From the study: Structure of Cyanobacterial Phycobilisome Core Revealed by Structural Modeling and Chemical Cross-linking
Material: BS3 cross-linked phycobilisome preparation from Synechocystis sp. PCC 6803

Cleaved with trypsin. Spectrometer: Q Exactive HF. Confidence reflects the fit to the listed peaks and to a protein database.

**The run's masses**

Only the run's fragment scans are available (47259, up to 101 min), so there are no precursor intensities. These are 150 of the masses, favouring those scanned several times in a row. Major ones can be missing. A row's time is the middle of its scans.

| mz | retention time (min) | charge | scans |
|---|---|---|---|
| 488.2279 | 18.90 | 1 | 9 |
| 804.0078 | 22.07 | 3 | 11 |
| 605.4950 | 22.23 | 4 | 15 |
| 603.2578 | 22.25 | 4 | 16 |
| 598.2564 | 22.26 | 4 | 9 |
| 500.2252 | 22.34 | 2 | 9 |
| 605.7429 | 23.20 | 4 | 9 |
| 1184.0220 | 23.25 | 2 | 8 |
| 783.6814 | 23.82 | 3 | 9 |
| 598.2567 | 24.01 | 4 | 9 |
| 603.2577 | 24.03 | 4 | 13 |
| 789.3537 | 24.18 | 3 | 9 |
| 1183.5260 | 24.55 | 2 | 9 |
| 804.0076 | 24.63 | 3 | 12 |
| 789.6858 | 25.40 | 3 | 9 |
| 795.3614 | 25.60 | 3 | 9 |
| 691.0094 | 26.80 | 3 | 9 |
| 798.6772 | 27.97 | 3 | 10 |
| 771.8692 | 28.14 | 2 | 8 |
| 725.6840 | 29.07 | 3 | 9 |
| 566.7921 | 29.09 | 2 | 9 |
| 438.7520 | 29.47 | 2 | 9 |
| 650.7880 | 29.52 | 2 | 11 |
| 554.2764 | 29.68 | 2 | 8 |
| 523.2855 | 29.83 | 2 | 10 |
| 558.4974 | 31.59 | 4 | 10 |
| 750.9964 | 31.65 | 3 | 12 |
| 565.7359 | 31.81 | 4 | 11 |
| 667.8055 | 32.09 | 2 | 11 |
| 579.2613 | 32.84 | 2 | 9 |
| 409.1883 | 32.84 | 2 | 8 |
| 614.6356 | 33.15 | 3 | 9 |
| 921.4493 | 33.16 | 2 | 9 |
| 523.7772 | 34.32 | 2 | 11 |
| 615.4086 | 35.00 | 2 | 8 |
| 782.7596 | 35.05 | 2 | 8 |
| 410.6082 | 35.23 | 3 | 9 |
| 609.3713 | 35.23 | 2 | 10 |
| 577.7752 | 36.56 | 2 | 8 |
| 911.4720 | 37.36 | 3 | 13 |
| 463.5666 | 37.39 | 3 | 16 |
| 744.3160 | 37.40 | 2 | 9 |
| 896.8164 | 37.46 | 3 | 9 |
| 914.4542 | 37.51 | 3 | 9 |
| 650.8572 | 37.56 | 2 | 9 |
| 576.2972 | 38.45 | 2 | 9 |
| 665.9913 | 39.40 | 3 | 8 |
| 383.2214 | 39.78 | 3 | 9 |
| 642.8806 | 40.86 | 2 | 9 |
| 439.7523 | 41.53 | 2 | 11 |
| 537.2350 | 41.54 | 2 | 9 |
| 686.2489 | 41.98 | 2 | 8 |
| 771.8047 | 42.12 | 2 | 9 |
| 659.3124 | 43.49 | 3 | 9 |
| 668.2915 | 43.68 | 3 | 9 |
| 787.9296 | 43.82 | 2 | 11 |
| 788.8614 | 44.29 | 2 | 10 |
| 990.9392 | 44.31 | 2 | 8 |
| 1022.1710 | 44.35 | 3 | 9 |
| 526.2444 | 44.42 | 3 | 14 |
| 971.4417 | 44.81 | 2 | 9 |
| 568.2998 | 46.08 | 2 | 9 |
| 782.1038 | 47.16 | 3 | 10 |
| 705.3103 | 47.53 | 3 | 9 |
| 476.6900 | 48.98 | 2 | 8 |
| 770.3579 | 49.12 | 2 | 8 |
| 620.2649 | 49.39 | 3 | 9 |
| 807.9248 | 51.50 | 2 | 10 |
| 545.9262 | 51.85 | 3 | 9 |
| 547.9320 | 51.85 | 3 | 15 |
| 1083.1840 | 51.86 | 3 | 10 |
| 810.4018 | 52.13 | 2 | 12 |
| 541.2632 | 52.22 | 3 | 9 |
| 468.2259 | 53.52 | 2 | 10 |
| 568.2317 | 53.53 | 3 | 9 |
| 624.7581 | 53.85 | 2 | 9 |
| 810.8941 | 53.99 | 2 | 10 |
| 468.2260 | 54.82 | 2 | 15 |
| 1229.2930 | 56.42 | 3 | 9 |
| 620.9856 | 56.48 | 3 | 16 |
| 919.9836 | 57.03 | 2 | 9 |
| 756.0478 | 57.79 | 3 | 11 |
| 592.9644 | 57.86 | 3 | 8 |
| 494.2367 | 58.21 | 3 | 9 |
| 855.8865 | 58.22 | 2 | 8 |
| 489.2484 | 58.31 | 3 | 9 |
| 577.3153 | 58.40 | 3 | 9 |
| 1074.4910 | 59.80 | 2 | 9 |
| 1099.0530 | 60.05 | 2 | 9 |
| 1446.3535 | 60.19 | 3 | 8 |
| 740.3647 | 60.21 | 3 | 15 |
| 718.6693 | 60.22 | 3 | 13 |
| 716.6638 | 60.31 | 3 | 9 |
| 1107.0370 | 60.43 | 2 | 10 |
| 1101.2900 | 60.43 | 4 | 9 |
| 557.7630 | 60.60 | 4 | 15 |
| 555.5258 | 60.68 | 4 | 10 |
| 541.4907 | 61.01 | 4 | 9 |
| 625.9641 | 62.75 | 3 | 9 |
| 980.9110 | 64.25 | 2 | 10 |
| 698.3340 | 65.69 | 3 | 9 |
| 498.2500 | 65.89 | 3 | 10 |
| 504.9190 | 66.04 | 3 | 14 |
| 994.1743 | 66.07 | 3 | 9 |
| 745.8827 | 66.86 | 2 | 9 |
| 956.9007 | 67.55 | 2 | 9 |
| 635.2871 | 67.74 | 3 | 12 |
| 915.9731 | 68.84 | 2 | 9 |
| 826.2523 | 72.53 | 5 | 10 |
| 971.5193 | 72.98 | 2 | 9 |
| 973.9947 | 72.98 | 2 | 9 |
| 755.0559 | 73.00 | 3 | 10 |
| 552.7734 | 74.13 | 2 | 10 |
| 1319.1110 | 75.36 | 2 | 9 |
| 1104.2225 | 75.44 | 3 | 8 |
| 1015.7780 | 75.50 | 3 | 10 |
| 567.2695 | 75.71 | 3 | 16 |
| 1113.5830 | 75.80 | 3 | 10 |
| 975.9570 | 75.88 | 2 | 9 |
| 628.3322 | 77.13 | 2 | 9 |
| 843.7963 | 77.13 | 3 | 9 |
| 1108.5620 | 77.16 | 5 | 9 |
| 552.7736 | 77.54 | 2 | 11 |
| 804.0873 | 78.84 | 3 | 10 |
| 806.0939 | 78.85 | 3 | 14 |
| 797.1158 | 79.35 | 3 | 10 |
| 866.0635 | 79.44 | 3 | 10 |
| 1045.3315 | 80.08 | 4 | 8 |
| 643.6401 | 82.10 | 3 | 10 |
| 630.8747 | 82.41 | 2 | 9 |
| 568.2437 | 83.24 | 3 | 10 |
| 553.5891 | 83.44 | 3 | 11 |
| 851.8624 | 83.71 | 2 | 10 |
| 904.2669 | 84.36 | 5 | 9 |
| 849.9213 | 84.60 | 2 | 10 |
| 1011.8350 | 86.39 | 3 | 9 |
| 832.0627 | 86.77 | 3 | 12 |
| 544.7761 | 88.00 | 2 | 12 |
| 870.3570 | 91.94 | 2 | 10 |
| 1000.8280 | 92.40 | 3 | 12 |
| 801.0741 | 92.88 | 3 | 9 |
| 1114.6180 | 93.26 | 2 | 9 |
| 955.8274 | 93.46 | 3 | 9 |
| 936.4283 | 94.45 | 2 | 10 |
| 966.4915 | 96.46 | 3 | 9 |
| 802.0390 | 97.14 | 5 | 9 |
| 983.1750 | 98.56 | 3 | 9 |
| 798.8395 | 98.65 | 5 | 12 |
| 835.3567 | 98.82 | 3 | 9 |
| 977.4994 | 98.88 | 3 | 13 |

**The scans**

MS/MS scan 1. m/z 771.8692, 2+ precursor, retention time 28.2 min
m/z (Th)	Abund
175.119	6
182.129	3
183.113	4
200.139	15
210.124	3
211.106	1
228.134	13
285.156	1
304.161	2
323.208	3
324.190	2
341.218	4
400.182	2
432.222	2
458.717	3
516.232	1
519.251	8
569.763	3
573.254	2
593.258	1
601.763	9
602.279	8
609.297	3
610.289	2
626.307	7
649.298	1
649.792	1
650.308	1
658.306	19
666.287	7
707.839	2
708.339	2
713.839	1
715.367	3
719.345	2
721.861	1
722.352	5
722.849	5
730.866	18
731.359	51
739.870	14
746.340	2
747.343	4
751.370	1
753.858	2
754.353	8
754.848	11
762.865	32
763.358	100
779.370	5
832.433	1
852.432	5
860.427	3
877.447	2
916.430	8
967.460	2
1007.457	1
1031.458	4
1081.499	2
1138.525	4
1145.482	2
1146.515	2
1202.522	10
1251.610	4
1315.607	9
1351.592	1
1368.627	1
What it could be:
#1 QVLGNDHLM(+15.99)SQER - 99%
Protein: Phycobilisome 32.1 kDa linker polypeptide, phycocyanin-associated, rod 2 (cpcC2, P73204)
Peaks accounted for: 175.119 -> y1 | 200.139 -> a2 | 210.124 -> b2-18 | 211.106 -> b2-17 | 228.134 -> b2 | 285.156 -> internal-LGN | 304.161 -> y2 | 323.208 -> b3-18 | 324.190 -> b3-17 | 341.218 -> b3 | 400.182 -> internal-LGND | 432.222 -> y3 | 458.717 -> y7^2+ | 516.232 -> y8^2+ | 519.251 -> y4 | 569.763 -> y10-64^2+ | 573.254 -> y9^2+ | 601.763 -> y10^2+ | 609.297 -> b6-18 | 626.307 -> y11-64^2+ | 649.298 -> y11-18^2+ | 649.792 -> y11-17^2+ | 658.306 -> y11^2+ | 666.287 -> y5 | 707.839 -> y12^2+ | 708.339 -> y12^2+ isotope | 739.870 -> precursor-64^2+ | 747.343 -> b7-17 | 762.865 -> precursor-18^2+ | 763.358 -> precursor-17^2+ | 779.370 -> y6 | 852.432 -> y7-64 | 860.427 -> b8-17 | 877.447 -> b8 | 916.430 -> y7 | 967.460 -> y8-64 | 1007.457 -> b9-17 | 1031.458 -> y8 | 1081.499 -> y9-64 | 1138.525 -> y10-64 | 1202.522 -> y10 | 1251.610 -> y11-64 | 1315.607 -> y11 | 1351.592 -> b12-17 | 1368.627 -> b12

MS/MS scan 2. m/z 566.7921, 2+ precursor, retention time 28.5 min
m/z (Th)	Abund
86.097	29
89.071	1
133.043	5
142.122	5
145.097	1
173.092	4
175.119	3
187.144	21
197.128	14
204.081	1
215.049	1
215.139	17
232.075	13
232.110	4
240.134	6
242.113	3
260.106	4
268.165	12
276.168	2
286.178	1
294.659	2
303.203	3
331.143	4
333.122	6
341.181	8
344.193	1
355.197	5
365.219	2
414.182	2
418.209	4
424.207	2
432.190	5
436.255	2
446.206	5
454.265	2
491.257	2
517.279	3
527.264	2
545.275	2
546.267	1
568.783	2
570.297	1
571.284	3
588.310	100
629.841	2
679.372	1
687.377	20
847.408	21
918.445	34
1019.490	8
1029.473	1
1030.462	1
What it could be:
#1 ITAC(+57.02)VPSQTR - 99%
Protein: Phycobilisome 7.8 kDa linker polypeptide, allophycocyanin-associated, core (apcC, Q01950)
Peaks accounted for: 86.097 -> immonium L/I | 133.043 -> immonium C(cam) | 145.097 -> internal-TA-28 | 173.092 -> internal-TA | 175.119 -> y1 | 187.144 -> a2 | 197.128 -> b2-18 | 204.081 -> internal-AC(+57.02)-28 | 215.139 -> b2 | 232.075 -> internal-AC(+57.02) | 232.110 -> internal-C(+57.02)V-28 | 260.106 -> internal-C(+57.02)V | 268.165 -> b3-18 | 276.168 -> y2 | 286.178 -> b3 | 294.659 -> y5^2+ | 331.143 -> internal-AC(+57.02)V | 333.122 -> internal-TAC(+57.02) | 344.193 -> y6^2+ | 418.209 -> a4 | 424.207 -> y7^2+ | 432.190 -> internal-TAC(+57.02)V | 446.206 -> b4 | 491.257 -> y4 | 517.279 -> a5 | 527.264 -> b5-18 | 545.275 -> b5 | 570.297 -> y5-18 | 571.284 -> y5-17 | 588.310 -> y5 | 687.377 -> y6 | 847.408 -> y7 | 918.445 -> y8 | 1019.490 -> y9

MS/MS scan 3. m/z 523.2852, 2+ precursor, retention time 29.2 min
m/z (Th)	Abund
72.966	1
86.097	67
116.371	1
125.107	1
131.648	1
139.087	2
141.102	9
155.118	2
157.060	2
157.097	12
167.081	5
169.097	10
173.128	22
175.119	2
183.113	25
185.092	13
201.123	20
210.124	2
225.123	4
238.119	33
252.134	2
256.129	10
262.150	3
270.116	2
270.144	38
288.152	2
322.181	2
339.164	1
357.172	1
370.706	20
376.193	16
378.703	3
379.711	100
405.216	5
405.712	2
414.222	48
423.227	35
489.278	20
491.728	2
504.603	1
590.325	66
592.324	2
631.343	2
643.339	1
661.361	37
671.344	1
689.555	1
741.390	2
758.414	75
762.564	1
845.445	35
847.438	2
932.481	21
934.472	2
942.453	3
What it could be:
#1 LSSPATLNSR - 99%
Protein: Trypsin (P00761, Sus scrofa), a common contaminant
Peaks accounted for: 86.097 -> immonium L/I | 141.102 -> internal-PA-28 | 157.097 -> internal-SP-28 | 167.081 -> internal-SP-18 | 169.097 -> internal-PA | 173.128 -> a2 | 175.119 -> y1 | 183.113 -> b2-18 | 185.092 -> internal-SP | 201.123 -> b2 | 238.119 -> internal-SPA-18 | 256.129 -> internal-SPA | 262.150 -> y2 | 270.144 -> b3-18 | 288.152 -> b3 | 322.181 -> y6-18^2+ | 370.706 -> y7-18^2+ | 376.193 -> y3 | 379.711 -> y7^2+ | 414.222 -> y8-18^2+ | 423.227 -> y8^2+ | 489.278 -> y4 | 590.325 -> y5 | 661.361 -> y6 | 741.390 -> y7-17 | 758.414 -> y7 | 845.445 -> y8 | 932.481 -> y9

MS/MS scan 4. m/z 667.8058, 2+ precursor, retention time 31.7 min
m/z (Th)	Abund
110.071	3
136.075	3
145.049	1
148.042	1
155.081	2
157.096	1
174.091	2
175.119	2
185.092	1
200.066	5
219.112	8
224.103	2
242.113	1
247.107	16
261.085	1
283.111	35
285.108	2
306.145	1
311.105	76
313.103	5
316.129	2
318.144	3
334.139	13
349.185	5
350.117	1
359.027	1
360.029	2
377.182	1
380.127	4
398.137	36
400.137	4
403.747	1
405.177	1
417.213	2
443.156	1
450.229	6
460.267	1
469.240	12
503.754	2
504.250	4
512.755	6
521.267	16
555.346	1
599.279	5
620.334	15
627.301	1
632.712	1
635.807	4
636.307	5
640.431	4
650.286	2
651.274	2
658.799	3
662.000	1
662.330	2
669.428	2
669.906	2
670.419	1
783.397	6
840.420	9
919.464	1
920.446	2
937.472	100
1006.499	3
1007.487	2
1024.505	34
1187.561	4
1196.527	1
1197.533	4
What it could be:
#1 M(+15.99)YSPGYVATSSR - 99%
Protein: Ferredoxin--NADP reductase (petH, Q55318)
Peaks accounted for: 136.075 -> immonium Y | 155.081 -> internal-PG | 157.096 -> internal-SP-28 | 175.119 -> y1 | 185.092 -> internal-SP | 224.103 -> internal-SPG-18 | 242.113 -> internal-SPG | 247.107 -> b2-64 | 283.111 -> a2 | 311.105 -> b2 | 318.144 -> internal-PGY | 334.139 -> b3-64 | 349.185 -> y3 | 380.127 -> b3-18 | 398.137 -> b3 | 405.177 -> internal-YSPG | 417.213 -> internal-PGYV | 450.229 -> y4 | 469.240 -> y9^2+ | 503.754 -> y10-18^2+ | 512.755 -> y10^2+ | 521.267 -> y5 | 620.334 -> y6 | 635.807 -> precursor-64^2+ | 636.307 -> precursor-64^2+ isotope | 651.274 -> b6-64 | 658.799 -> precursor-18^2+ | 783.397 -> y7 | 840.420 -> y8 | 919.464 -> y9-18 | 920.446 -> y9-17 | 937.472 -> y9 | 1006.499 -> y10-18 | 1007.487 -> y10-17 | 1024.505 -> y10 | 1187.561 -> y11

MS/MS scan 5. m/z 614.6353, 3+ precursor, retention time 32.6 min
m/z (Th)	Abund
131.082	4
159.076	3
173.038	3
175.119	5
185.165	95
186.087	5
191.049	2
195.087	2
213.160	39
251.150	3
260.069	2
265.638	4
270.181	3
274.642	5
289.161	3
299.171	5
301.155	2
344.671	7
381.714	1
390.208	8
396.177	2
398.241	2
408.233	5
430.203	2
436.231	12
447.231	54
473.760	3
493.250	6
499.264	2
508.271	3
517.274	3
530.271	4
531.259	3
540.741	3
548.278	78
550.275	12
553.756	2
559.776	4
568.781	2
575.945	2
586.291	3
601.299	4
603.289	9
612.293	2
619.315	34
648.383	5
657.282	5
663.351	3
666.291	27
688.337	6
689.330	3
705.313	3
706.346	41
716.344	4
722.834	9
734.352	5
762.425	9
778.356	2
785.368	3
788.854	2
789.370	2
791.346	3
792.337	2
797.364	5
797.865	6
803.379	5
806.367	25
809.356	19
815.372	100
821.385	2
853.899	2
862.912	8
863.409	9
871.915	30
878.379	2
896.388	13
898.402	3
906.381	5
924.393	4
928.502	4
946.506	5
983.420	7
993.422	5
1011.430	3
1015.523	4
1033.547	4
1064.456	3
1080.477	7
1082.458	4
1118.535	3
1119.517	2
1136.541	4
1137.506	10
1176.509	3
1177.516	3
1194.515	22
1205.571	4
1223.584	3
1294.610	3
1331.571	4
What it could be:
#1 VLGQLHGGPSSCSATGTNR - 99%
Protein: Protease 1 (P15636, Achromobacter lyticus), a common contaminant
Peaks accounted for: 131.082 -> internal-SA-28 | 159.076 -> internal-SA | 173.038 -> internal-SC-18 | 175.119 -> y1 | 185.165 -> a2 | 186.087 -> internal-GQ | 191.049 -> internal-SC | 195.087 -> internal-HG | 213.160 -> b2 | 251.150 -> internal-LH | 265.638 -> y5-18^2+ | 270.181 -> b3 | 274.642 -> y5^2+ | 289.161 -> y2 | 299.171 -> internal-LGQ | 301.155 -> y6-18^2+ | 344.671 -> y7-18^2+ | 381.714 -> b8^2+ | 390.208 -> y3 | 396.177 -> y8-18^2+ | 398.241 -> b4 | 430.203 -> y4-17 | 436.231 -> internal-GQLH | 447.231 -> y4 | 473.760 -> b10^2+ | 508.271 -> b11-18^2+ | 517.274 -> b11^2+ | 530.271 -> y5-18 | 540.741 -> y11^2+ | 548.278 -> y5 | 559.776 -> b12-18^2+ | 568.781 -> b12^2+ | 601.299 -> y6-18 | 603.289 -> b13-18^2+ | 612.293 -> b13^2+ | 619.315 -> y6 | 648.383 -> b6 | 657.282 -> y14-18^2+ | 666.291 -> y14^2+ | 688.337 -> y7-18 | 706.346 -> y7 | 722.834 -> y15^2+ | 762.425 -> b8 | 778.356 -> y16-17^2+ | 791.346 -> y8-18 | 792.337 -> y8-17 | 806.367 -> y17-18^2+ | 809.356 -> y8 | 815.372 -> y17^2+ | 862.912 -> y18-18^2+ | 863.409 -> y18-17^2+ | 871.915 -> y18^2+ | 878.379 -> y9-18 | 896.388 -> y9 | 928.502 -> b10-18 | 946.506 -> b10 | 983.420 -> y10 | 1015.523 -> b11-18 | 1033.547 -> b11 | 1080.477 -> y11 | 1118.535 -> b12-18 | 1119.517 -> b12-17 | 1136.541 -> b12 | 1137.506 -> y12 | 1176.509 -> y13-18 | 1177.516 -> y13-18 isotope | 1194.515 -> y13 | 1205.571 -> b13-18 | 1223.584 -> b13 | 1294.610 -> b14 | 1331.571 -> y14

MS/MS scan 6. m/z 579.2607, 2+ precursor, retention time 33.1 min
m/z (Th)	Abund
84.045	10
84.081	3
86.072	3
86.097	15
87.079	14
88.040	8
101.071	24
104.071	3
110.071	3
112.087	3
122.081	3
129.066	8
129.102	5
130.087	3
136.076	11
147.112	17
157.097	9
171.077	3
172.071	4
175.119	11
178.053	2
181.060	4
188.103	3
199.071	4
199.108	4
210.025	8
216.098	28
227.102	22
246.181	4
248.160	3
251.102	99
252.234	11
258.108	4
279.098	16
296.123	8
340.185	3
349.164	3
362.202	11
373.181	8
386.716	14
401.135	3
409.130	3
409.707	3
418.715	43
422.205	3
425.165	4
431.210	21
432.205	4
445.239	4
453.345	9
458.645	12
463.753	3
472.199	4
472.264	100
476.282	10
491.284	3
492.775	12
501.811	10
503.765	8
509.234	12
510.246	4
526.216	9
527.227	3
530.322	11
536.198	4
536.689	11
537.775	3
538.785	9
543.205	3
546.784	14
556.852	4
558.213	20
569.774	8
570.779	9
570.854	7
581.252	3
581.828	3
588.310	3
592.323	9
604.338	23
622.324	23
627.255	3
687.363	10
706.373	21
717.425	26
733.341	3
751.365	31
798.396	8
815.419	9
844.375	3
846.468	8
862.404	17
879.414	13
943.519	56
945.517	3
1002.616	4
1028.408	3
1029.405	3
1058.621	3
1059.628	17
What it could be:
#1 DYQELM(+15.99)NTK - 99%
Protein: Keratin, type II cytoskeletal 1 (KRT1, P04264, Homo sapiens) (or a close relative), a common contaminant
Peaks accounted for: 84.045 -> immonium E-18 | 84.081 -> immonium K-17 | 86.097 -> immonium L/I | 88.040 -> a1 | 101.071 -> immonium Q | 129.102 -> y1-18 | 130.087 -> y1-17 | 136.076 -> immonium Y | 147.112 -> y1 | 248.160 -> y2 | 251.102 -> a2 | 279.098 -> b2 | 362.202 -> y3 | 431.210 -> y7-18^2+ | 445.239 -> y4-64 | 509.234 -> y4 | 536.198 -> b4 | 622.324 -> y5 | 687.363 -> y6-64 | 733.341 -> y6-18 | 751.365 -> y6 | 815.419 -> y7-64 | 862.404 -> y7-17 | 879.414 -> y7

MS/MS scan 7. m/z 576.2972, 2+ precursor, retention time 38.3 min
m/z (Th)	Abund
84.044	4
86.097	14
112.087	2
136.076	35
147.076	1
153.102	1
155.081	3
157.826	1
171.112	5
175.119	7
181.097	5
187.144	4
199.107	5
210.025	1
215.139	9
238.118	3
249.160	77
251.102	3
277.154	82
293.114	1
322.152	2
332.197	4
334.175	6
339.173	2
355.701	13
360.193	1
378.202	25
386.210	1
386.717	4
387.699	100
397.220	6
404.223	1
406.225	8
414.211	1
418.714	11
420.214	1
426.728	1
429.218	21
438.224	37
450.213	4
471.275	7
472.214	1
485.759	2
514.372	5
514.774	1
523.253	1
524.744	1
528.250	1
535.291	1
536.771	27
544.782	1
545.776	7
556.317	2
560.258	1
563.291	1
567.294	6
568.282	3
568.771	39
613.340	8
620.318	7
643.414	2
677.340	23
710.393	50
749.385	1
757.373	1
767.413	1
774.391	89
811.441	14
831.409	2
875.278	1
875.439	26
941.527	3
What it could be:
#1 YLTPGGLQM(+15.99)R - 99%
Protein: Phycobiliprotein ApcE (apcE, Q55544)
Peaks accounted for: 84.044 -> immonium Q-17 | 86.097 -> immonium L/I | 112.087 -> immonium R-17 | 136.076 -> immonium Y | 155.081 -> internal-PG | 171.112 -> internal-GL | 175.119 -> y1 | 181.097 -> internal-TP-18 | 187.144 -> internal-LT-28 | 199.107 -> internal-TP | 215.139 -> internal-LT | 249.160 -> a2 | 277.154 -> b2 | 322.152 -> y2 | 339.173 -> y6^2+ | 355.701 -> y7-64^2+ | 360.193 -> b3-18 | 378.202 -> b3 | 387.699 -> y7^2+ | 406.225 -> y8-64^2+ | 429.218 -> y8-18^2+ | 438.224 -> y8^2+ | 450.213 -> y3 | 485.759 -> y9-18^2+ | 556.317 -> y5-64 | 563.291 -> y4 | 567.294 -> precursor-18^2+ | 613.340 -> y6-64 | 620.318 -> y5 | 677.340 -> y6 | 710.393 -> y7-64 | 774.391 -> y7 | 811.441 -> y8-64 | 875.439 -> y8

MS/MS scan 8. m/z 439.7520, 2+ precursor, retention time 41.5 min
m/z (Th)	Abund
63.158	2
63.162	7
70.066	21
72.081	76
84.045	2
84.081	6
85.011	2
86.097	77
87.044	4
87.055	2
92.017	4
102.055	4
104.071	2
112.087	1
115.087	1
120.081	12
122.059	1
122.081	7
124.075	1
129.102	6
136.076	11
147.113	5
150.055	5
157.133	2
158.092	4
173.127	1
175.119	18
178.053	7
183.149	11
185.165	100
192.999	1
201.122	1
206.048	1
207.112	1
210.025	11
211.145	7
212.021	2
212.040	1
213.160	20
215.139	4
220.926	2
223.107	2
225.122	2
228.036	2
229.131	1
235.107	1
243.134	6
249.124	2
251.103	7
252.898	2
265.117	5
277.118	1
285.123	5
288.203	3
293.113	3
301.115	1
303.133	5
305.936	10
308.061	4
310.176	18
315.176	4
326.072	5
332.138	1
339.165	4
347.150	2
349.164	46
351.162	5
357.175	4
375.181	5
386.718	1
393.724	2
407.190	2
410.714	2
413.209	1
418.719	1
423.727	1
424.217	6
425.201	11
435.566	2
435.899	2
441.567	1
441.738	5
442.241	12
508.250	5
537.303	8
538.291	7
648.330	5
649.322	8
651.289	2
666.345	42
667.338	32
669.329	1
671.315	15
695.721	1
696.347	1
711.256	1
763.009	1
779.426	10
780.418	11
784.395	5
What it could be:
#1 VIELNYK - 99%
Protein: Phycobilisome 32.1 kDa linker polypeptide, phycocyanin-associated, rod 1 (cpcC1, P73203)
Peaks accounted for: 72.081 -> immonium V | 84.045 -> immonium E-18 | 84.081 -> immonium K-17 | 86.097 -> immonium L/I | 87.055 -> immonium N | 102.055 -> immonium E | 129.102 -> y1-18 | 136.076 -> immonium Y | 147.113 -> y1 | 185.165 -> a2 | 213.160 -> b2 | 215.139 -> internal-IE-28 | 225.122 -> internal-IE-18 | 243.134 -> internal-IE | 310.176 -> y2 | 339.165 -> internal-ELN-18 | 357.175 -> internal-ELN | 407.190 -> y3-17 | 424.217 -> y3 | 537.303 -> y4 | 648.330 -> y5-18 | 649.322 -> y5-17 | 666.345 -> y5 | 779.426 -> y6

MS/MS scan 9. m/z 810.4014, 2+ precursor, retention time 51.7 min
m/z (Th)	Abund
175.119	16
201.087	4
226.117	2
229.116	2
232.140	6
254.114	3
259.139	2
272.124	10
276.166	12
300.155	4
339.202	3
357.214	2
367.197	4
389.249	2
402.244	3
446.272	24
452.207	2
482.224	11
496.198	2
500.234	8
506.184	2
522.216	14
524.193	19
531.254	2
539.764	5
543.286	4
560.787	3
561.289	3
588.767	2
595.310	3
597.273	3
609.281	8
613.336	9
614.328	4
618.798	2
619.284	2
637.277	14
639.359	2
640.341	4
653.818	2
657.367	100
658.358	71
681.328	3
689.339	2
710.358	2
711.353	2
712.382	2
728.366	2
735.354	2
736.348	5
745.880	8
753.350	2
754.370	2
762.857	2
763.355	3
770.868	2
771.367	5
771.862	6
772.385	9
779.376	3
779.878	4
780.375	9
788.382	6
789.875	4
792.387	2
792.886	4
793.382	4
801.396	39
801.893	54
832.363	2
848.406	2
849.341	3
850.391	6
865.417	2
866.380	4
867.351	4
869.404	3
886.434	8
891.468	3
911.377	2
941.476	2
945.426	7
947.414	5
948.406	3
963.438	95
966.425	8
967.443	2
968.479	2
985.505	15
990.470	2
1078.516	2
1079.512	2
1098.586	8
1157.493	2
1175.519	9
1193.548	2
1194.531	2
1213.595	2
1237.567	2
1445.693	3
What it could be:
#1 EAALDIVNDPNGITR + a sodium ion in place of a proton (+21.982 Da) (site open) - 90%
Protein: C-phycocyanin beta subunit (cpcB, Q54714)
Peaks accounted for: 175.119 -> y1 | 201.087 -> b2 | 254.114 -> b3-18 | 259.139 -> y2-17 | 272.124 -> b3 | 276.166 -> y2 | 367.197 -> b4-18 | 389.249 -> y3 | 446.272 -> y4 | 522.216 -> b5 | 543.286 -> y5-17 | 639.359 -> y6-18 | 640.341 -> y6-17 | 657.367 -> y6 | 710.358 -> y13^2+ | 745.880 -> y14^2+ | 801.396 -> precursor-18^2+ | 801.893 -> precursor-17^2+ | 848.406 -> b8 | 869.404 -> y8-17 | 886.434 -> y8 | 945.426 -> b9-18 | 963.438 -> b9 | 968.479 -> y9-17 | 985.505 -> y9 | 1098.586 -> y10 | 1445.693 -> b14

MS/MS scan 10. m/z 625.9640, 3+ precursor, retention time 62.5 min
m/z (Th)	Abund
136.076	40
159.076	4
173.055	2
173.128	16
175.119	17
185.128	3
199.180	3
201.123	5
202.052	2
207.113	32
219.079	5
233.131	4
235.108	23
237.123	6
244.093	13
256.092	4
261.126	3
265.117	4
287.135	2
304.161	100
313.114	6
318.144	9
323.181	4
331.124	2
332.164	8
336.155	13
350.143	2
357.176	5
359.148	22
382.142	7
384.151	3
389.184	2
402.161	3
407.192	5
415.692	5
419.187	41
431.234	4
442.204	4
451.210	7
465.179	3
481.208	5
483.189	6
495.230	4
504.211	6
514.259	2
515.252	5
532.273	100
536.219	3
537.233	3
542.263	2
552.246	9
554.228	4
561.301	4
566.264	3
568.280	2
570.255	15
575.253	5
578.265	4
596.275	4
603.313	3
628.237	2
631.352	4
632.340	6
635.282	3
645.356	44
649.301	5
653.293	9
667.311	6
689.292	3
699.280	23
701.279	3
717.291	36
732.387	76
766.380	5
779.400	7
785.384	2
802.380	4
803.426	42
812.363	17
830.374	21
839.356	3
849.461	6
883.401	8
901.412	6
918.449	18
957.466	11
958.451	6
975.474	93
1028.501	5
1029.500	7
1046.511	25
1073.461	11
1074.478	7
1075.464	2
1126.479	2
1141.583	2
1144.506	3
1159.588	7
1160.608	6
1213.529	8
What it could be:
#1 YATYAM(+15.99)LAGDASILDER - 99%
Protein: Allophycocyanin beta chain (apcB, Q01952)
Peaks accounted for: 136.076 -> immonium Y | 159.076 -> internal-AS | 173.055 -> internal-GD | 173.128 -> internal-SI-28 | 175.119 -> y1 | 185.128 -> internal-LA | 201.123 -> internal-SI | 207.113 -> a2 | 219.079 -> internal-AM(+15.99) | 233.131 -> internal-M(+15.99)L-28 | 235.108 -> b2 | 237.123 -> internal-TY-28 | 244.093 -> internal-AGD | 261.126 -> internal-M(+15.99)L | 265.117 -> internal-TY | 287.135 -> y2-17 | 304.161 -> y2 | 318.144 -> b3-18 | 323.181 -> y5^2+ | 331.124 -> internal-GDAS | 332.164 -> internal-AM(+15.99)L | 336.155 -> b3 | 357.176 -> internal-LAGD | 382.142 -> internal-YAM(+15.99) | 389.184 -> internal-M(+15.99)LAG | 402.161 -> y3-17 | 407.192 -> internal-ATYA | 419.187 -> y3 | 481.208 -> b4-18 | 483.189 -> internal-TYAM(+15.99) | 495.230 -> internal-YAM(+15.99)L | 514.259 -> y4-18 | 532.273 -> y4 | 542.263 -> a5 | 552.246 -> b5-18 | 570.255 -> b5 | 645.356 -> y5 | 653.293 -> b6-64 | 689.292 -> a6 | 699.280 -> b6-18 | 717.291 -> b6 | 732.387 -> y6 | 766.380 -> b7-64 | 802.380 -> a7 | 803.426 -> y7 | 812.363 -> b7-18 | 830.374 -> b7 | 883.401 -> b8-18 | 901.412 -> b8 | 918.449 -> y8 | 957.466 -> y9-18 | 975.474 -> y9 | 1028.501 -> y10-18 | 1029.500 -> y10-18 isotope | 1046.511 -> y10 | 1073.461 -> b10 | 1126.479 -> b11-18 | 1141.583 -> y11-18 | 1144.506 -> b11 | 1159.588 -> y11 | 1213.529 -> b12-18

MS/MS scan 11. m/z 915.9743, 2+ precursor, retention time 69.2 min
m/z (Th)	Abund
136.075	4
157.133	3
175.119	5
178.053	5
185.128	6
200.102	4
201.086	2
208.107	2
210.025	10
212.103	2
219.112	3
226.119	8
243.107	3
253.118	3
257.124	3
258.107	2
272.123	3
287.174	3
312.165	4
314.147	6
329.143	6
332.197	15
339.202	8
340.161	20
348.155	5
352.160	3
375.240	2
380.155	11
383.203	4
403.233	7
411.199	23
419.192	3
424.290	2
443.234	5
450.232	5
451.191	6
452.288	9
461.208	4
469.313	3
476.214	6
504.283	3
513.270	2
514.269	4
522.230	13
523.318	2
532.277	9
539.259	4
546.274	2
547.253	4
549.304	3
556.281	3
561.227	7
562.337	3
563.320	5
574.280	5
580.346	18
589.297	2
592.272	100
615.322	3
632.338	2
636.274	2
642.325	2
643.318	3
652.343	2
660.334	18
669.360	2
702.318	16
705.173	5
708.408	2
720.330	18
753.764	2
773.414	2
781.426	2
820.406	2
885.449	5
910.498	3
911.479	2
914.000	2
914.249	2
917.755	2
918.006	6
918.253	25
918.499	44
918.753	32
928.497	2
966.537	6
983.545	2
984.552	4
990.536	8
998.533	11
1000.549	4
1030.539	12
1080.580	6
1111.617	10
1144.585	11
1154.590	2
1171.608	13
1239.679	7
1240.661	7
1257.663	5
What it could be:
#1 MTVELINPIAIEQGM(+15.99)R - 90%
Protein: Elongation factor Tu (tuf, P74227)
Peaks accounted for: 175.119 -> y1 | 443.234 -> y4-64 | 461.208 -> b4 | 556.281 -> b5-18 | 574.280 -> b5 | 636.274 -> y5 | 669.360 -> b6-18 | 820.406 -> y7 | 966.537 -> y9-64 | 1030.539 -> y9 | 1080.580 -> y10-64 | 1144.585 -> y10 | 1257.663 -> y11

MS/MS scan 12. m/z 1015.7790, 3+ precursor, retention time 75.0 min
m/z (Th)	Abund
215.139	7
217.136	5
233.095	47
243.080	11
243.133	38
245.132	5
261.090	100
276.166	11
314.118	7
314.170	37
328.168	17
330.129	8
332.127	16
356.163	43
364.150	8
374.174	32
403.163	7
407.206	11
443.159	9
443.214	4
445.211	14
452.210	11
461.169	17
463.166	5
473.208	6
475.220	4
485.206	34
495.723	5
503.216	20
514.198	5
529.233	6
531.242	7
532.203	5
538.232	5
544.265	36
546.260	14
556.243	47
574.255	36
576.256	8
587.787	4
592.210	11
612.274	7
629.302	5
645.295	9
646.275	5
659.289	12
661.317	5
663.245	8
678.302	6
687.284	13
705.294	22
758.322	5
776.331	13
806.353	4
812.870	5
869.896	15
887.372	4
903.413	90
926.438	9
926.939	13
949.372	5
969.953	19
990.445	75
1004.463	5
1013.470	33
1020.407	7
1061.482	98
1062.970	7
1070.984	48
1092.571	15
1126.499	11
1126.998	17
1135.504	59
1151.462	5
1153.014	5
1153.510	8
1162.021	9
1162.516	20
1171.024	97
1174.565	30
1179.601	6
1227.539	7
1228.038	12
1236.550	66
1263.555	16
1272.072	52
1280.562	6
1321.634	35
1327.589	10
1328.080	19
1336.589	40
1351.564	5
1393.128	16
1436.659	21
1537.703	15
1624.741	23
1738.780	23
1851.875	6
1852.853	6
What it could be:
#1 EMIEAMAEDSSLNSTDFIASPFDHMTR - 99%
Protein: Allophycocyanin subunit beta-18 (apcF, P74551)
Peaks accounted for: 215.139 -> internal-IE-28 | 217.136 -> internal-MI-28 | 233.095 -> a2 | 243.080 -> b2-18 | 243.133 -> internal-IE | 245.132 -> internal-MI | 261.090 -> b2 | 276.166 -> y2 | 314.118 -> internal-EAM-18 | 314.170 -> internal-IEA | 332.127 -> internal-EAM | 356.163 -> b3-18 | 364.150 -> internal-TDF | 374.174 -> b3 | 403.163 -> internal-EAMA | 407.206 -> y3 | 445.211 -> internal-MIEA | 452.210 -> y7^2+ | 475.220 -> a4 | 485.206 -> b4-18 | 495.723 -> y8^2+ | 503.216 -> b4 | 531.242 -> y9^2+ | 544.265 -> y4 | 546.260 -> a5 | 556.243 -> b5-18 | 574.255 -> b5 | 587.787 -> y10^2+ | 659.289 -> y5 | 661.317 -> y11^2+ | 687.284 -> b6-18 | 705.294 -> b6 | 758.322 -> b7-18 | 776.331 -> b7 | 806.353 -> y6 | 812.870 -> y14^2+ | 869.896 -> y15^2+ | 903.413 -> y7 | 926.438 -> y16^2+ | 926.939 -> y16^2+ isotope | 969.953 -> y17^2+ | 990.445 -> y8 | 1004.463 -> y18-18^2+ | 1013.470 -> y18^2+ | 1020.407 -> b9 | 1061.482 -> y9 | 1070.984 -> y19^2+ | 1126.499 -> y20-18^2+ | 1126.998 -> y20-17^2+ | 1135.504 -> y20^2+ | 1162.021 -> y21-18^2+ | 1162.516 -> y21-17^2+ | 1171.024 -> y21^2+ | 1174.565 -> y10 | 1227.539 -> y22-18^2+ | 1228.038 -> y22-17^2+ | 1236.550 -> y22^2+ | 1263.555 -> y23-17^2+ | 1272.072 -> y23^2+ | 1321.634 -> y11 | 1328.080 -> y24-17^2+ | 1336.589 -> y24^2+ | 1393.128 -> y25^2+ | 1436.659 -> y12 | 1537.703 -> y13 | 1624.741 -> y14 | 1738.780 -> y15 | 1851.875 -> y16

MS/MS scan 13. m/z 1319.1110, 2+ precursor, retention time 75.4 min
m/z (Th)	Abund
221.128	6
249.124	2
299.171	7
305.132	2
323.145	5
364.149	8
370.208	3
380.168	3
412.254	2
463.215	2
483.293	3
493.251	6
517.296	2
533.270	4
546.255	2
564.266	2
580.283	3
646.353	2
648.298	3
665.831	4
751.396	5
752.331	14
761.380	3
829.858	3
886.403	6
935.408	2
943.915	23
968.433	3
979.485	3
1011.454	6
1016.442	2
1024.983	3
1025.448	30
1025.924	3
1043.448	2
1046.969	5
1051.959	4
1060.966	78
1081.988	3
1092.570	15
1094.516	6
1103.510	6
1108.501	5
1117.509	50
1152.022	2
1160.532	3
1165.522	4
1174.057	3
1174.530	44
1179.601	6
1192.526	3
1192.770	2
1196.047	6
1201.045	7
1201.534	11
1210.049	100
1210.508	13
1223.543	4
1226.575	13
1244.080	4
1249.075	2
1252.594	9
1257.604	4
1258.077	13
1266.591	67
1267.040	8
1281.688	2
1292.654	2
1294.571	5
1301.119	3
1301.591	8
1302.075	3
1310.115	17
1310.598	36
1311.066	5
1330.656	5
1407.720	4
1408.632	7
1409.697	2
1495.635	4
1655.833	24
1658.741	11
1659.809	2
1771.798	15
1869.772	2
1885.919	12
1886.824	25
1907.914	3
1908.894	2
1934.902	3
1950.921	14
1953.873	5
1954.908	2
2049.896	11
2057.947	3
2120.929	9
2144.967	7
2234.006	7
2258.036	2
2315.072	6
What it could be:
#1 ANHGLSGDARDEANSYLDYAINALS - 99%
Protein: C-phycocyanin alpha subunit (cpcA, Q54715)
Peaks accounted for: 299.171 -> internal-AIN | 305.132 -> b3-18 | 323.145 -> b3 | 370.208 -> internal-AINA | 380.168 -> b4 | 412.254 -> internal-INAL | 463.215 -> internal-LDYA | 493.251 -> b5 | 517.296 -> y5 | 580.283 -> b6 | 751.396 -> y7 | 752.331 -> b8 | 829.858 -> b16^2+ | 886.403 -> b17^2+ | 935.408 -> b18-17^2+ | 943.915 -> b18^2+ | 979.485 -> b10 | 1016.442 -> b19-18^2+ | 1025.448 -> b19^2+ | 1051.959 -> b20-18^2+ | 1060.966 -> b20^2+ | 1108.501 -> b21-18^2+ | 1117.509 -> b21^2+ | 1165.522 -> b22-18^2+ | 1174.530 -> b22^2+ | 1201.045 -> b23-18^2+ | 1201.534 -> b23-17^2+ | 1210.049 -> b23^2+ | 1223.543 -> b12 | 1226.575 -> y23^2+ | 1257.604 -> b24-18^2+ | 1258.077 -> b24-17^2+ | 1266.591 -> b24^2+ | 1294.571 -> b13 | 1310.115 -> precursor-18^2+ | 1310.598 -> precursor-17^2+ | 1408.632 -> b14 | 1495.635 -> b15 | 1771.798 -> b17 | 1869.772 -> b18-17 | 1885.919 -> y17 | 1886.824 -> b18 | 2049.896 -> b19 | 2057.947 -> y19 | 2120.929 -> b20 | 2144.967 -> y20 | 2234.006 -> b21 | 2258.036 -> y21 | 2315.072 -> y22

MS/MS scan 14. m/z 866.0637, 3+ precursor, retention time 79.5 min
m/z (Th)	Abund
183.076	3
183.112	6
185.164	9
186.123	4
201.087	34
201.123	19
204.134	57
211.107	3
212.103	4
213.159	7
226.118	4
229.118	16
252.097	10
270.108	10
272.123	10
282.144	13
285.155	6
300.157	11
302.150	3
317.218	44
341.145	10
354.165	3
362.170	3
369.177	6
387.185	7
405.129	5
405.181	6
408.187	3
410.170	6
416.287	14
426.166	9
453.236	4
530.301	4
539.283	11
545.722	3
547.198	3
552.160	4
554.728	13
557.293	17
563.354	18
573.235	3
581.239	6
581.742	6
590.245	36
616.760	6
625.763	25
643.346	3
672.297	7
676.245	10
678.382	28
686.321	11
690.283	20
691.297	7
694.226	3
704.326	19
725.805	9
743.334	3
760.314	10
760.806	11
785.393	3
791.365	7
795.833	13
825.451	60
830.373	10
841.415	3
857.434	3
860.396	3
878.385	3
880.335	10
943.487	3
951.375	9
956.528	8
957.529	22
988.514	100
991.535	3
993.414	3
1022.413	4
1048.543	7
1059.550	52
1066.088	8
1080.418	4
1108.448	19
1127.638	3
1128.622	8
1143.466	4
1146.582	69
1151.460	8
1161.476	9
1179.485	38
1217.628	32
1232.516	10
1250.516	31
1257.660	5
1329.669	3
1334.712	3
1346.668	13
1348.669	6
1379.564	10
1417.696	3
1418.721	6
What it could be:
#1 EVASGLM(+15.99)SSDDAAEASAYFDFVIGK - 99%
Protein: Allophycocyanin alpha chain (apcA, Q01951)
Peaks accounted for: 183.076 -> internal-AE-18 | 185.164 -> internal-VI-28 | 186.123 -> y2-18 | 201.087 -> internal-AE | 201.123 -> a2 | 204.134 -> y2 | 211.107 -> b2-18 | 213.159 -> internal-VI | 229.118 -> b2 | 272.123 -> internal-AAE | 282.144 -> b3-18 | 300.157 -> b3 | 317.218 -> y3 | 362.170 -> internal-DFV | 369.177 -> b4-18 | 387.185 -> b4 | 405.181 -> internal-SGLM(+15.99) | 410.170 -> internal-FDF | 416.287 -> y4 | 426.166 -> internal-YFD | 539.283 -> b6-18 | 557.293 -> b6 | 563.354 -> y5 | 573.235 -> internal-YFDF | 678.382 -> y6 | 686.321 -> b7-18 | 704.326 -> b7 | 791.365 -> b8 | 825.451 -> y7 | 860.396 -> precursor-17^3+ | 878.385 -> b9 | 988.514 -> y8 | 993.414 -> b10 | 1059.550 -> y9 | 1108.448 -> b11 | 1146.582 -> y10 | 1161.476 -> b12-18 | 1179.485 -> b12 | 1217.628 -> y11 | 1232.516 -> b13-18 | 1250.516 -> b13 | 1346.668 -> y12 | 1379.564 -> b14 | 1417.696 -> y13

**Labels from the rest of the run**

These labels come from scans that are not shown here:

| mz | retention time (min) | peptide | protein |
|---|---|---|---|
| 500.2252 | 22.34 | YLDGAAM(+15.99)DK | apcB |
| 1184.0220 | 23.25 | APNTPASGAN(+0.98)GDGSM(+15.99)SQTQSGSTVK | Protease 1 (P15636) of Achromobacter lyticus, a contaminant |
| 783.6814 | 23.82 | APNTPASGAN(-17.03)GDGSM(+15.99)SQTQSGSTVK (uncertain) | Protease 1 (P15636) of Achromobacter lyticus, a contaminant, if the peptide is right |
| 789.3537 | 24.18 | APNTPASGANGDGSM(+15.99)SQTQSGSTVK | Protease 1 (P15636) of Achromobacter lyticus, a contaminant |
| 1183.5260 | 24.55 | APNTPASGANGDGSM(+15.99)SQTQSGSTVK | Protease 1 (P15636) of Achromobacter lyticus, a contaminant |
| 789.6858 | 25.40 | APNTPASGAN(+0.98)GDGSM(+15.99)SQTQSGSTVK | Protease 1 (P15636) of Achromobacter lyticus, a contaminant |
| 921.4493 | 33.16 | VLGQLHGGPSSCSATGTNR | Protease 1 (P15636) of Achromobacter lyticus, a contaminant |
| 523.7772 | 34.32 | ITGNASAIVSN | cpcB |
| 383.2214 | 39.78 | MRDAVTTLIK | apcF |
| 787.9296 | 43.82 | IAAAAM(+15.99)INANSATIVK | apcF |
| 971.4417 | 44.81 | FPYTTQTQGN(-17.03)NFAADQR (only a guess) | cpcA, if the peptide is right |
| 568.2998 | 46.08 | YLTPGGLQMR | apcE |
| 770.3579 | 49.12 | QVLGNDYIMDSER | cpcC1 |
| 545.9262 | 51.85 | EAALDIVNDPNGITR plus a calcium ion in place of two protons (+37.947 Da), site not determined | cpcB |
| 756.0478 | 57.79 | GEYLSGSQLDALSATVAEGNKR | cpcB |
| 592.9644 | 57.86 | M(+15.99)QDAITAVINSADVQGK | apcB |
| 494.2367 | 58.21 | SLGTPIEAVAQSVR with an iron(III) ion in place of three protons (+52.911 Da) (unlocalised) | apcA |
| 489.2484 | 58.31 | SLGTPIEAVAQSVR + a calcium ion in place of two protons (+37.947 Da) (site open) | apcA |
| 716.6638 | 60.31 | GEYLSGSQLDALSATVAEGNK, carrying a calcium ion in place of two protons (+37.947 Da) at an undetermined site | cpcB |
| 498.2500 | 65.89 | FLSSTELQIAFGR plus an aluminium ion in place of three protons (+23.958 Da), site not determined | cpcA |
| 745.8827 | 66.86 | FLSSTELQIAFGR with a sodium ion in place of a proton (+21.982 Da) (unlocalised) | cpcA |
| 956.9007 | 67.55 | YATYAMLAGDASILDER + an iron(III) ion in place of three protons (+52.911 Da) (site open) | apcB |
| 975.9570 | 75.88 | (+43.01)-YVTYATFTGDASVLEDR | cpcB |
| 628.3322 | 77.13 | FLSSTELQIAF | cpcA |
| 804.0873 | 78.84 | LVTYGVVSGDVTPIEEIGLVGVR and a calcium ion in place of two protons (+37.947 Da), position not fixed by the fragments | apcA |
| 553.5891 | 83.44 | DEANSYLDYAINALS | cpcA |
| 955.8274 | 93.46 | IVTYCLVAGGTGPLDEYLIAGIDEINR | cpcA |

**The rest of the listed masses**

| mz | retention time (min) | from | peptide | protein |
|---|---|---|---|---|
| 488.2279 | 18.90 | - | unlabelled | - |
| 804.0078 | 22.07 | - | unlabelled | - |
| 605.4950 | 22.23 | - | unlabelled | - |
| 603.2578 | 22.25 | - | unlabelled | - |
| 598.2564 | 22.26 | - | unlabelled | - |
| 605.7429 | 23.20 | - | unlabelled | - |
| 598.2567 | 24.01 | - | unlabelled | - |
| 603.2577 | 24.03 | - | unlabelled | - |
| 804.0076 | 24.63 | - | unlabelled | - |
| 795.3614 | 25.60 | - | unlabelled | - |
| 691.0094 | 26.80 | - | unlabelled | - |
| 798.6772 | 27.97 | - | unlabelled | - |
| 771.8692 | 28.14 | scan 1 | QVLGNDHLM(+15.99)SQER | cpcC2 |
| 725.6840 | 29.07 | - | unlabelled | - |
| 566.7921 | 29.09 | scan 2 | ITAC(+57.02)VPSQTR | apcC |
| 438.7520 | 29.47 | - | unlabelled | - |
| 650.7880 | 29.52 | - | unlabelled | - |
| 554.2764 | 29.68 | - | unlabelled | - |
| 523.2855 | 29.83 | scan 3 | LSSPATLNSR | Trypsin (P00761) of Sus scrofa, a contaminant |
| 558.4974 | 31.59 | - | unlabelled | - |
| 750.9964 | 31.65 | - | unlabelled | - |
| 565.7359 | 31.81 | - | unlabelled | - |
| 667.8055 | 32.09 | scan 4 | M(+15.99)YSPGYVATSSR | petH |
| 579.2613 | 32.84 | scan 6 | DYQELM(+15.99)NTK | KRT1 of Homo sapiens (or a close relative), a contaminant |
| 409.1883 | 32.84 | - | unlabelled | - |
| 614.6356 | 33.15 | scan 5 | VLGQLHGGPSSCSATGTNR | Protease 1 (P15636) of Achromobacter lyticus, a contaminant |
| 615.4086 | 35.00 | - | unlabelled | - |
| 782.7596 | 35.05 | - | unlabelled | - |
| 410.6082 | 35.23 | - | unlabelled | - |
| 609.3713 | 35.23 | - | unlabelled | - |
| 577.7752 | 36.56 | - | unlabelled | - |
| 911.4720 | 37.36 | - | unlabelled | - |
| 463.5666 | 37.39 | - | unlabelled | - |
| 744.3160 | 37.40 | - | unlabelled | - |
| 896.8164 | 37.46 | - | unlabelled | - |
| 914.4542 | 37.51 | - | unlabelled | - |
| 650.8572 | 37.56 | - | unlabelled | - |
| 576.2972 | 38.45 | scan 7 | YLTPGGLQM(+15.99)R | apcE |
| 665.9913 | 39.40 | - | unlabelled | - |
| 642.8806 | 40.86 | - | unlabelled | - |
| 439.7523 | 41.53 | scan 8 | VIELNYK | cpcC1 |
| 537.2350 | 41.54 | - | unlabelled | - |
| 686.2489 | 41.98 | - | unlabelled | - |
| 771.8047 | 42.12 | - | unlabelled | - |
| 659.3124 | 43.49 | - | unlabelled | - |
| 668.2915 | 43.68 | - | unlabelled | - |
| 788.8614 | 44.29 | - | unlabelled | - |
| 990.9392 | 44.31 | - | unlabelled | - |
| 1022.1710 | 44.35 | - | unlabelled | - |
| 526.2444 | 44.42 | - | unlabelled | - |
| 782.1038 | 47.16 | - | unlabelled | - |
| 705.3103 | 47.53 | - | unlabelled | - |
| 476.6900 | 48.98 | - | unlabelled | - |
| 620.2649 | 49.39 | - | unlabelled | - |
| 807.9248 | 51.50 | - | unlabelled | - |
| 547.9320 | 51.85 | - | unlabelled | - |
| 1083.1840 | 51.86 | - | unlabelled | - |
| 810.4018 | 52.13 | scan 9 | EAALDIVNDPNGITR and a sodium ion in place of a proton (+21.982 Da), position not fixed by the fragments | cpcB |
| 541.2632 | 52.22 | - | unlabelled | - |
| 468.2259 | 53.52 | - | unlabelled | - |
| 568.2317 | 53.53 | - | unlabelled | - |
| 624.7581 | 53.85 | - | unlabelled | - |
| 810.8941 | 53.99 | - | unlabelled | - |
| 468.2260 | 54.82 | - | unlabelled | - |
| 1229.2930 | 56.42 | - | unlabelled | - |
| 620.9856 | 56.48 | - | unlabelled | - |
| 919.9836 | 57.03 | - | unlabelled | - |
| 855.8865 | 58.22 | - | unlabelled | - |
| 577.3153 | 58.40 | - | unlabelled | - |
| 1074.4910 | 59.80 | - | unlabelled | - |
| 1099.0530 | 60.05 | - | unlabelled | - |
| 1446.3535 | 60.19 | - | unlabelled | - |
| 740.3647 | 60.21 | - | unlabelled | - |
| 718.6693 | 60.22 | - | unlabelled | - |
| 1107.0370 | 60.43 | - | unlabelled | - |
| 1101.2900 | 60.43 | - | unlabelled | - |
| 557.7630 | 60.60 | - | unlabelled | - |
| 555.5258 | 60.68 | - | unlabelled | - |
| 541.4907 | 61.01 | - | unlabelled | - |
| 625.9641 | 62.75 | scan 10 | YATYAM(+15.99)LAGDASILDER | apcB |
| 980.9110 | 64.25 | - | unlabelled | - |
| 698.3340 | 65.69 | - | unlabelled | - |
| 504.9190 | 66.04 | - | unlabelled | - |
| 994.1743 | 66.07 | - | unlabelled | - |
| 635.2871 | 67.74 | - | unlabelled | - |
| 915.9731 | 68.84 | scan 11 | MTVELINPIAIEQGM(+15.99)R | tuf |
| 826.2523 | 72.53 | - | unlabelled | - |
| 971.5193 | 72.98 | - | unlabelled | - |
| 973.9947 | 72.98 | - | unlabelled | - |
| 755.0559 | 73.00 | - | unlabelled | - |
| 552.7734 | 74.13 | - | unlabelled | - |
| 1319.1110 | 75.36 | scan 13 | ANHGLSGDARDEANSYLDYAINALS | cpcA |
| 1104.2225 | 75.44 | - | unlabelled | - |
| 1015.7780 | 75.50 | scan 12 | EMIEAMAEDSSLNSTDFIASPFDHMTR | apcF |
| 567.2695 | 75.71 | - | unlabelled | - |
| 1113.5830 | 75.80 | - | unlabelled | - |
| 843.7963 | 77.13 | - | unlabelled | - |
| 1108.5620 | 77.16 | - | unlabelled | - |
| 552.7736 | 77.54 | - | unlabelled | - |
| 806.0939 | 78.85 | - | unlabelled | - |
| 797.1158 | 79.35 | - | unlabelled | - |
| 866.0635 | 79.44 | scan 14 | EVASGLM(+15.99)SSDDAAEASAYFDFVIGK | apcA |
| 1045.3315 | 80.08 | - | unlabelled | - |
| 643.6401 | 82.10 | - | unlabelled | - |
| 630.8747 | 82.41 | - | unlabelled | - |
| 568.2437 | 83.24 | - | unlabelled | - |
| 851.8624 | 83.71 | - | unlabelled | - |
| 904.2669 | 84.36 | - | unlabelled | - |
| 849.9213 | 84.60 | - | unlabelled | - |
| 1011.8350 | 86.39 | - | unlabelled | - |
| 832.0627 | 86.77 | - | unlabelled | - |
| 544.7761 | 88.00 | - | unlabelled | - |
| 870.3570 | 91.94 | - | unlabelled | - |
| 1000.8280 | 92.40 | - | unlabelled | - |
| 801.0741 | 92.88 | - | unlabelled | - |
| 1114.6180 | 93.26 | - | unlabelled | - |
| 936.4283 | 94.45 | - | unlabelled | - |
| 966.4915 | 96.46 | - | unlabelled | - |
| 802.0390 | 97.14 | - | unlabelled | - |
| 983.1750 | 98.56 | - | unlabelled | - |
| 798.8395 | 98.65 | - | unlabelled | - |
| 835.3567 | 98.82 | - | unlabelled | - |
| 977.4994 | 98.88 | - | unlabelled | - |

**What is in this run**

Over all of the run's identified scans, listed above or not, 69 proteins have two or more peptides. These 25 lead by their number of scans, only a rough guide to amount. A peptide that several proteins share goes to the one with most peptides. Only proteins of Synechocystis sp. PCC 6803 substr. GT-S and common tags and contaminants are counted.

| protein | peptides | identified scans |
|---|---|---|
| C-phycocyanin beta subunit (cpcB, Q54714) | 63 | 2300 |
| C-phycocyanin alpha subunit (cpcA, Q54715) | 57 | 1719 |
| Allophycocyanin alpha chain (apcA, Q01951) | 22 | 916 |
| Allophycocyanin beta chain (apcB, Q01952) | 29 | 792 |
| Phycobiliprotein ApcE (apcE, Q55544) | 73 | 662 |
| Protease 1 (P15636, Achromobacter lyticus), a common contaminant | 30 | 651 |
| Phycobilisome rod-core linker polypeptide CpcG (cpcG, P73093) | 33 | 370 |
| Phycobilisome 32.1 kDa linker polypeptide, phycocyanin-associated, rod 1 (cpcC1, P73203) | 20 | 255 |
| Trypsin (P00761, Sus scrofa), a common contaminant | 17 | 217 |
| Phycobilisome 32.1 kDa linker polypeptide, phycocyanin-associated, rod 2 (cpcC2, P73204) | 22 | 193 |
| Keratin, type II cytoskeletal 1 (KRT1, P04264, Homo sapiens), a common contaminant | 38 | 185 |
| Allophycocyanin subunit beta-18 (apcF, P74551) | 15 | 181 |
| Keratin, type I cytoskeletal 10 (KRT10, P13645, Homo sapiens), a common contaminant | 29 | 176 |
| Keratin, type I cytoskeletal 9 (KRT9, P35527, Homo sapiens), a common contaminant | 26 | 154 |
| Ferredoxin--NADP reductase (petH, Q55318) | 19 | 141 |
| Keratin, type II cytoskeletal 2 epidermal (KRT2, P35908, Homo sapiens), a common contaminant | 27 | 107 |
| Phycobilisome 8.9 kDa linker polypeptide, phycocyanin-associated, rod (cpcD, P73202) | 11 | 94 |
| Bacterial ferritin (bfrA, P24602) | 11 | 76 |
| Glycogen phosphorylase (glgP, P73511) | 31 | 73 |
| Phycobilisome 7.8 kDa linker polypeptide, allophycocyanin-associated, core (apcC, Q01950) | 3 | 54 |
| Keratin, type II cytoskeletal 6A (KRT6A, P02538, Homo sapiens), a common contaminant | 18 | 44 |
| Keratin, type I cytoskeletal 14 (KRT14, P02533, Homo sapiens), a common contaminant | 15 | 38 |
| Keratin, type II cytoskeletal 5 (KRT5, P13647, Homo sapiens), a common contaminant | 12 | 28 |
| ATP synthase subunit alpha (atpA, P27179) | 11 | 25 |
| ATP synthase subunit beta (atpD, P26527) | 12 | 19 |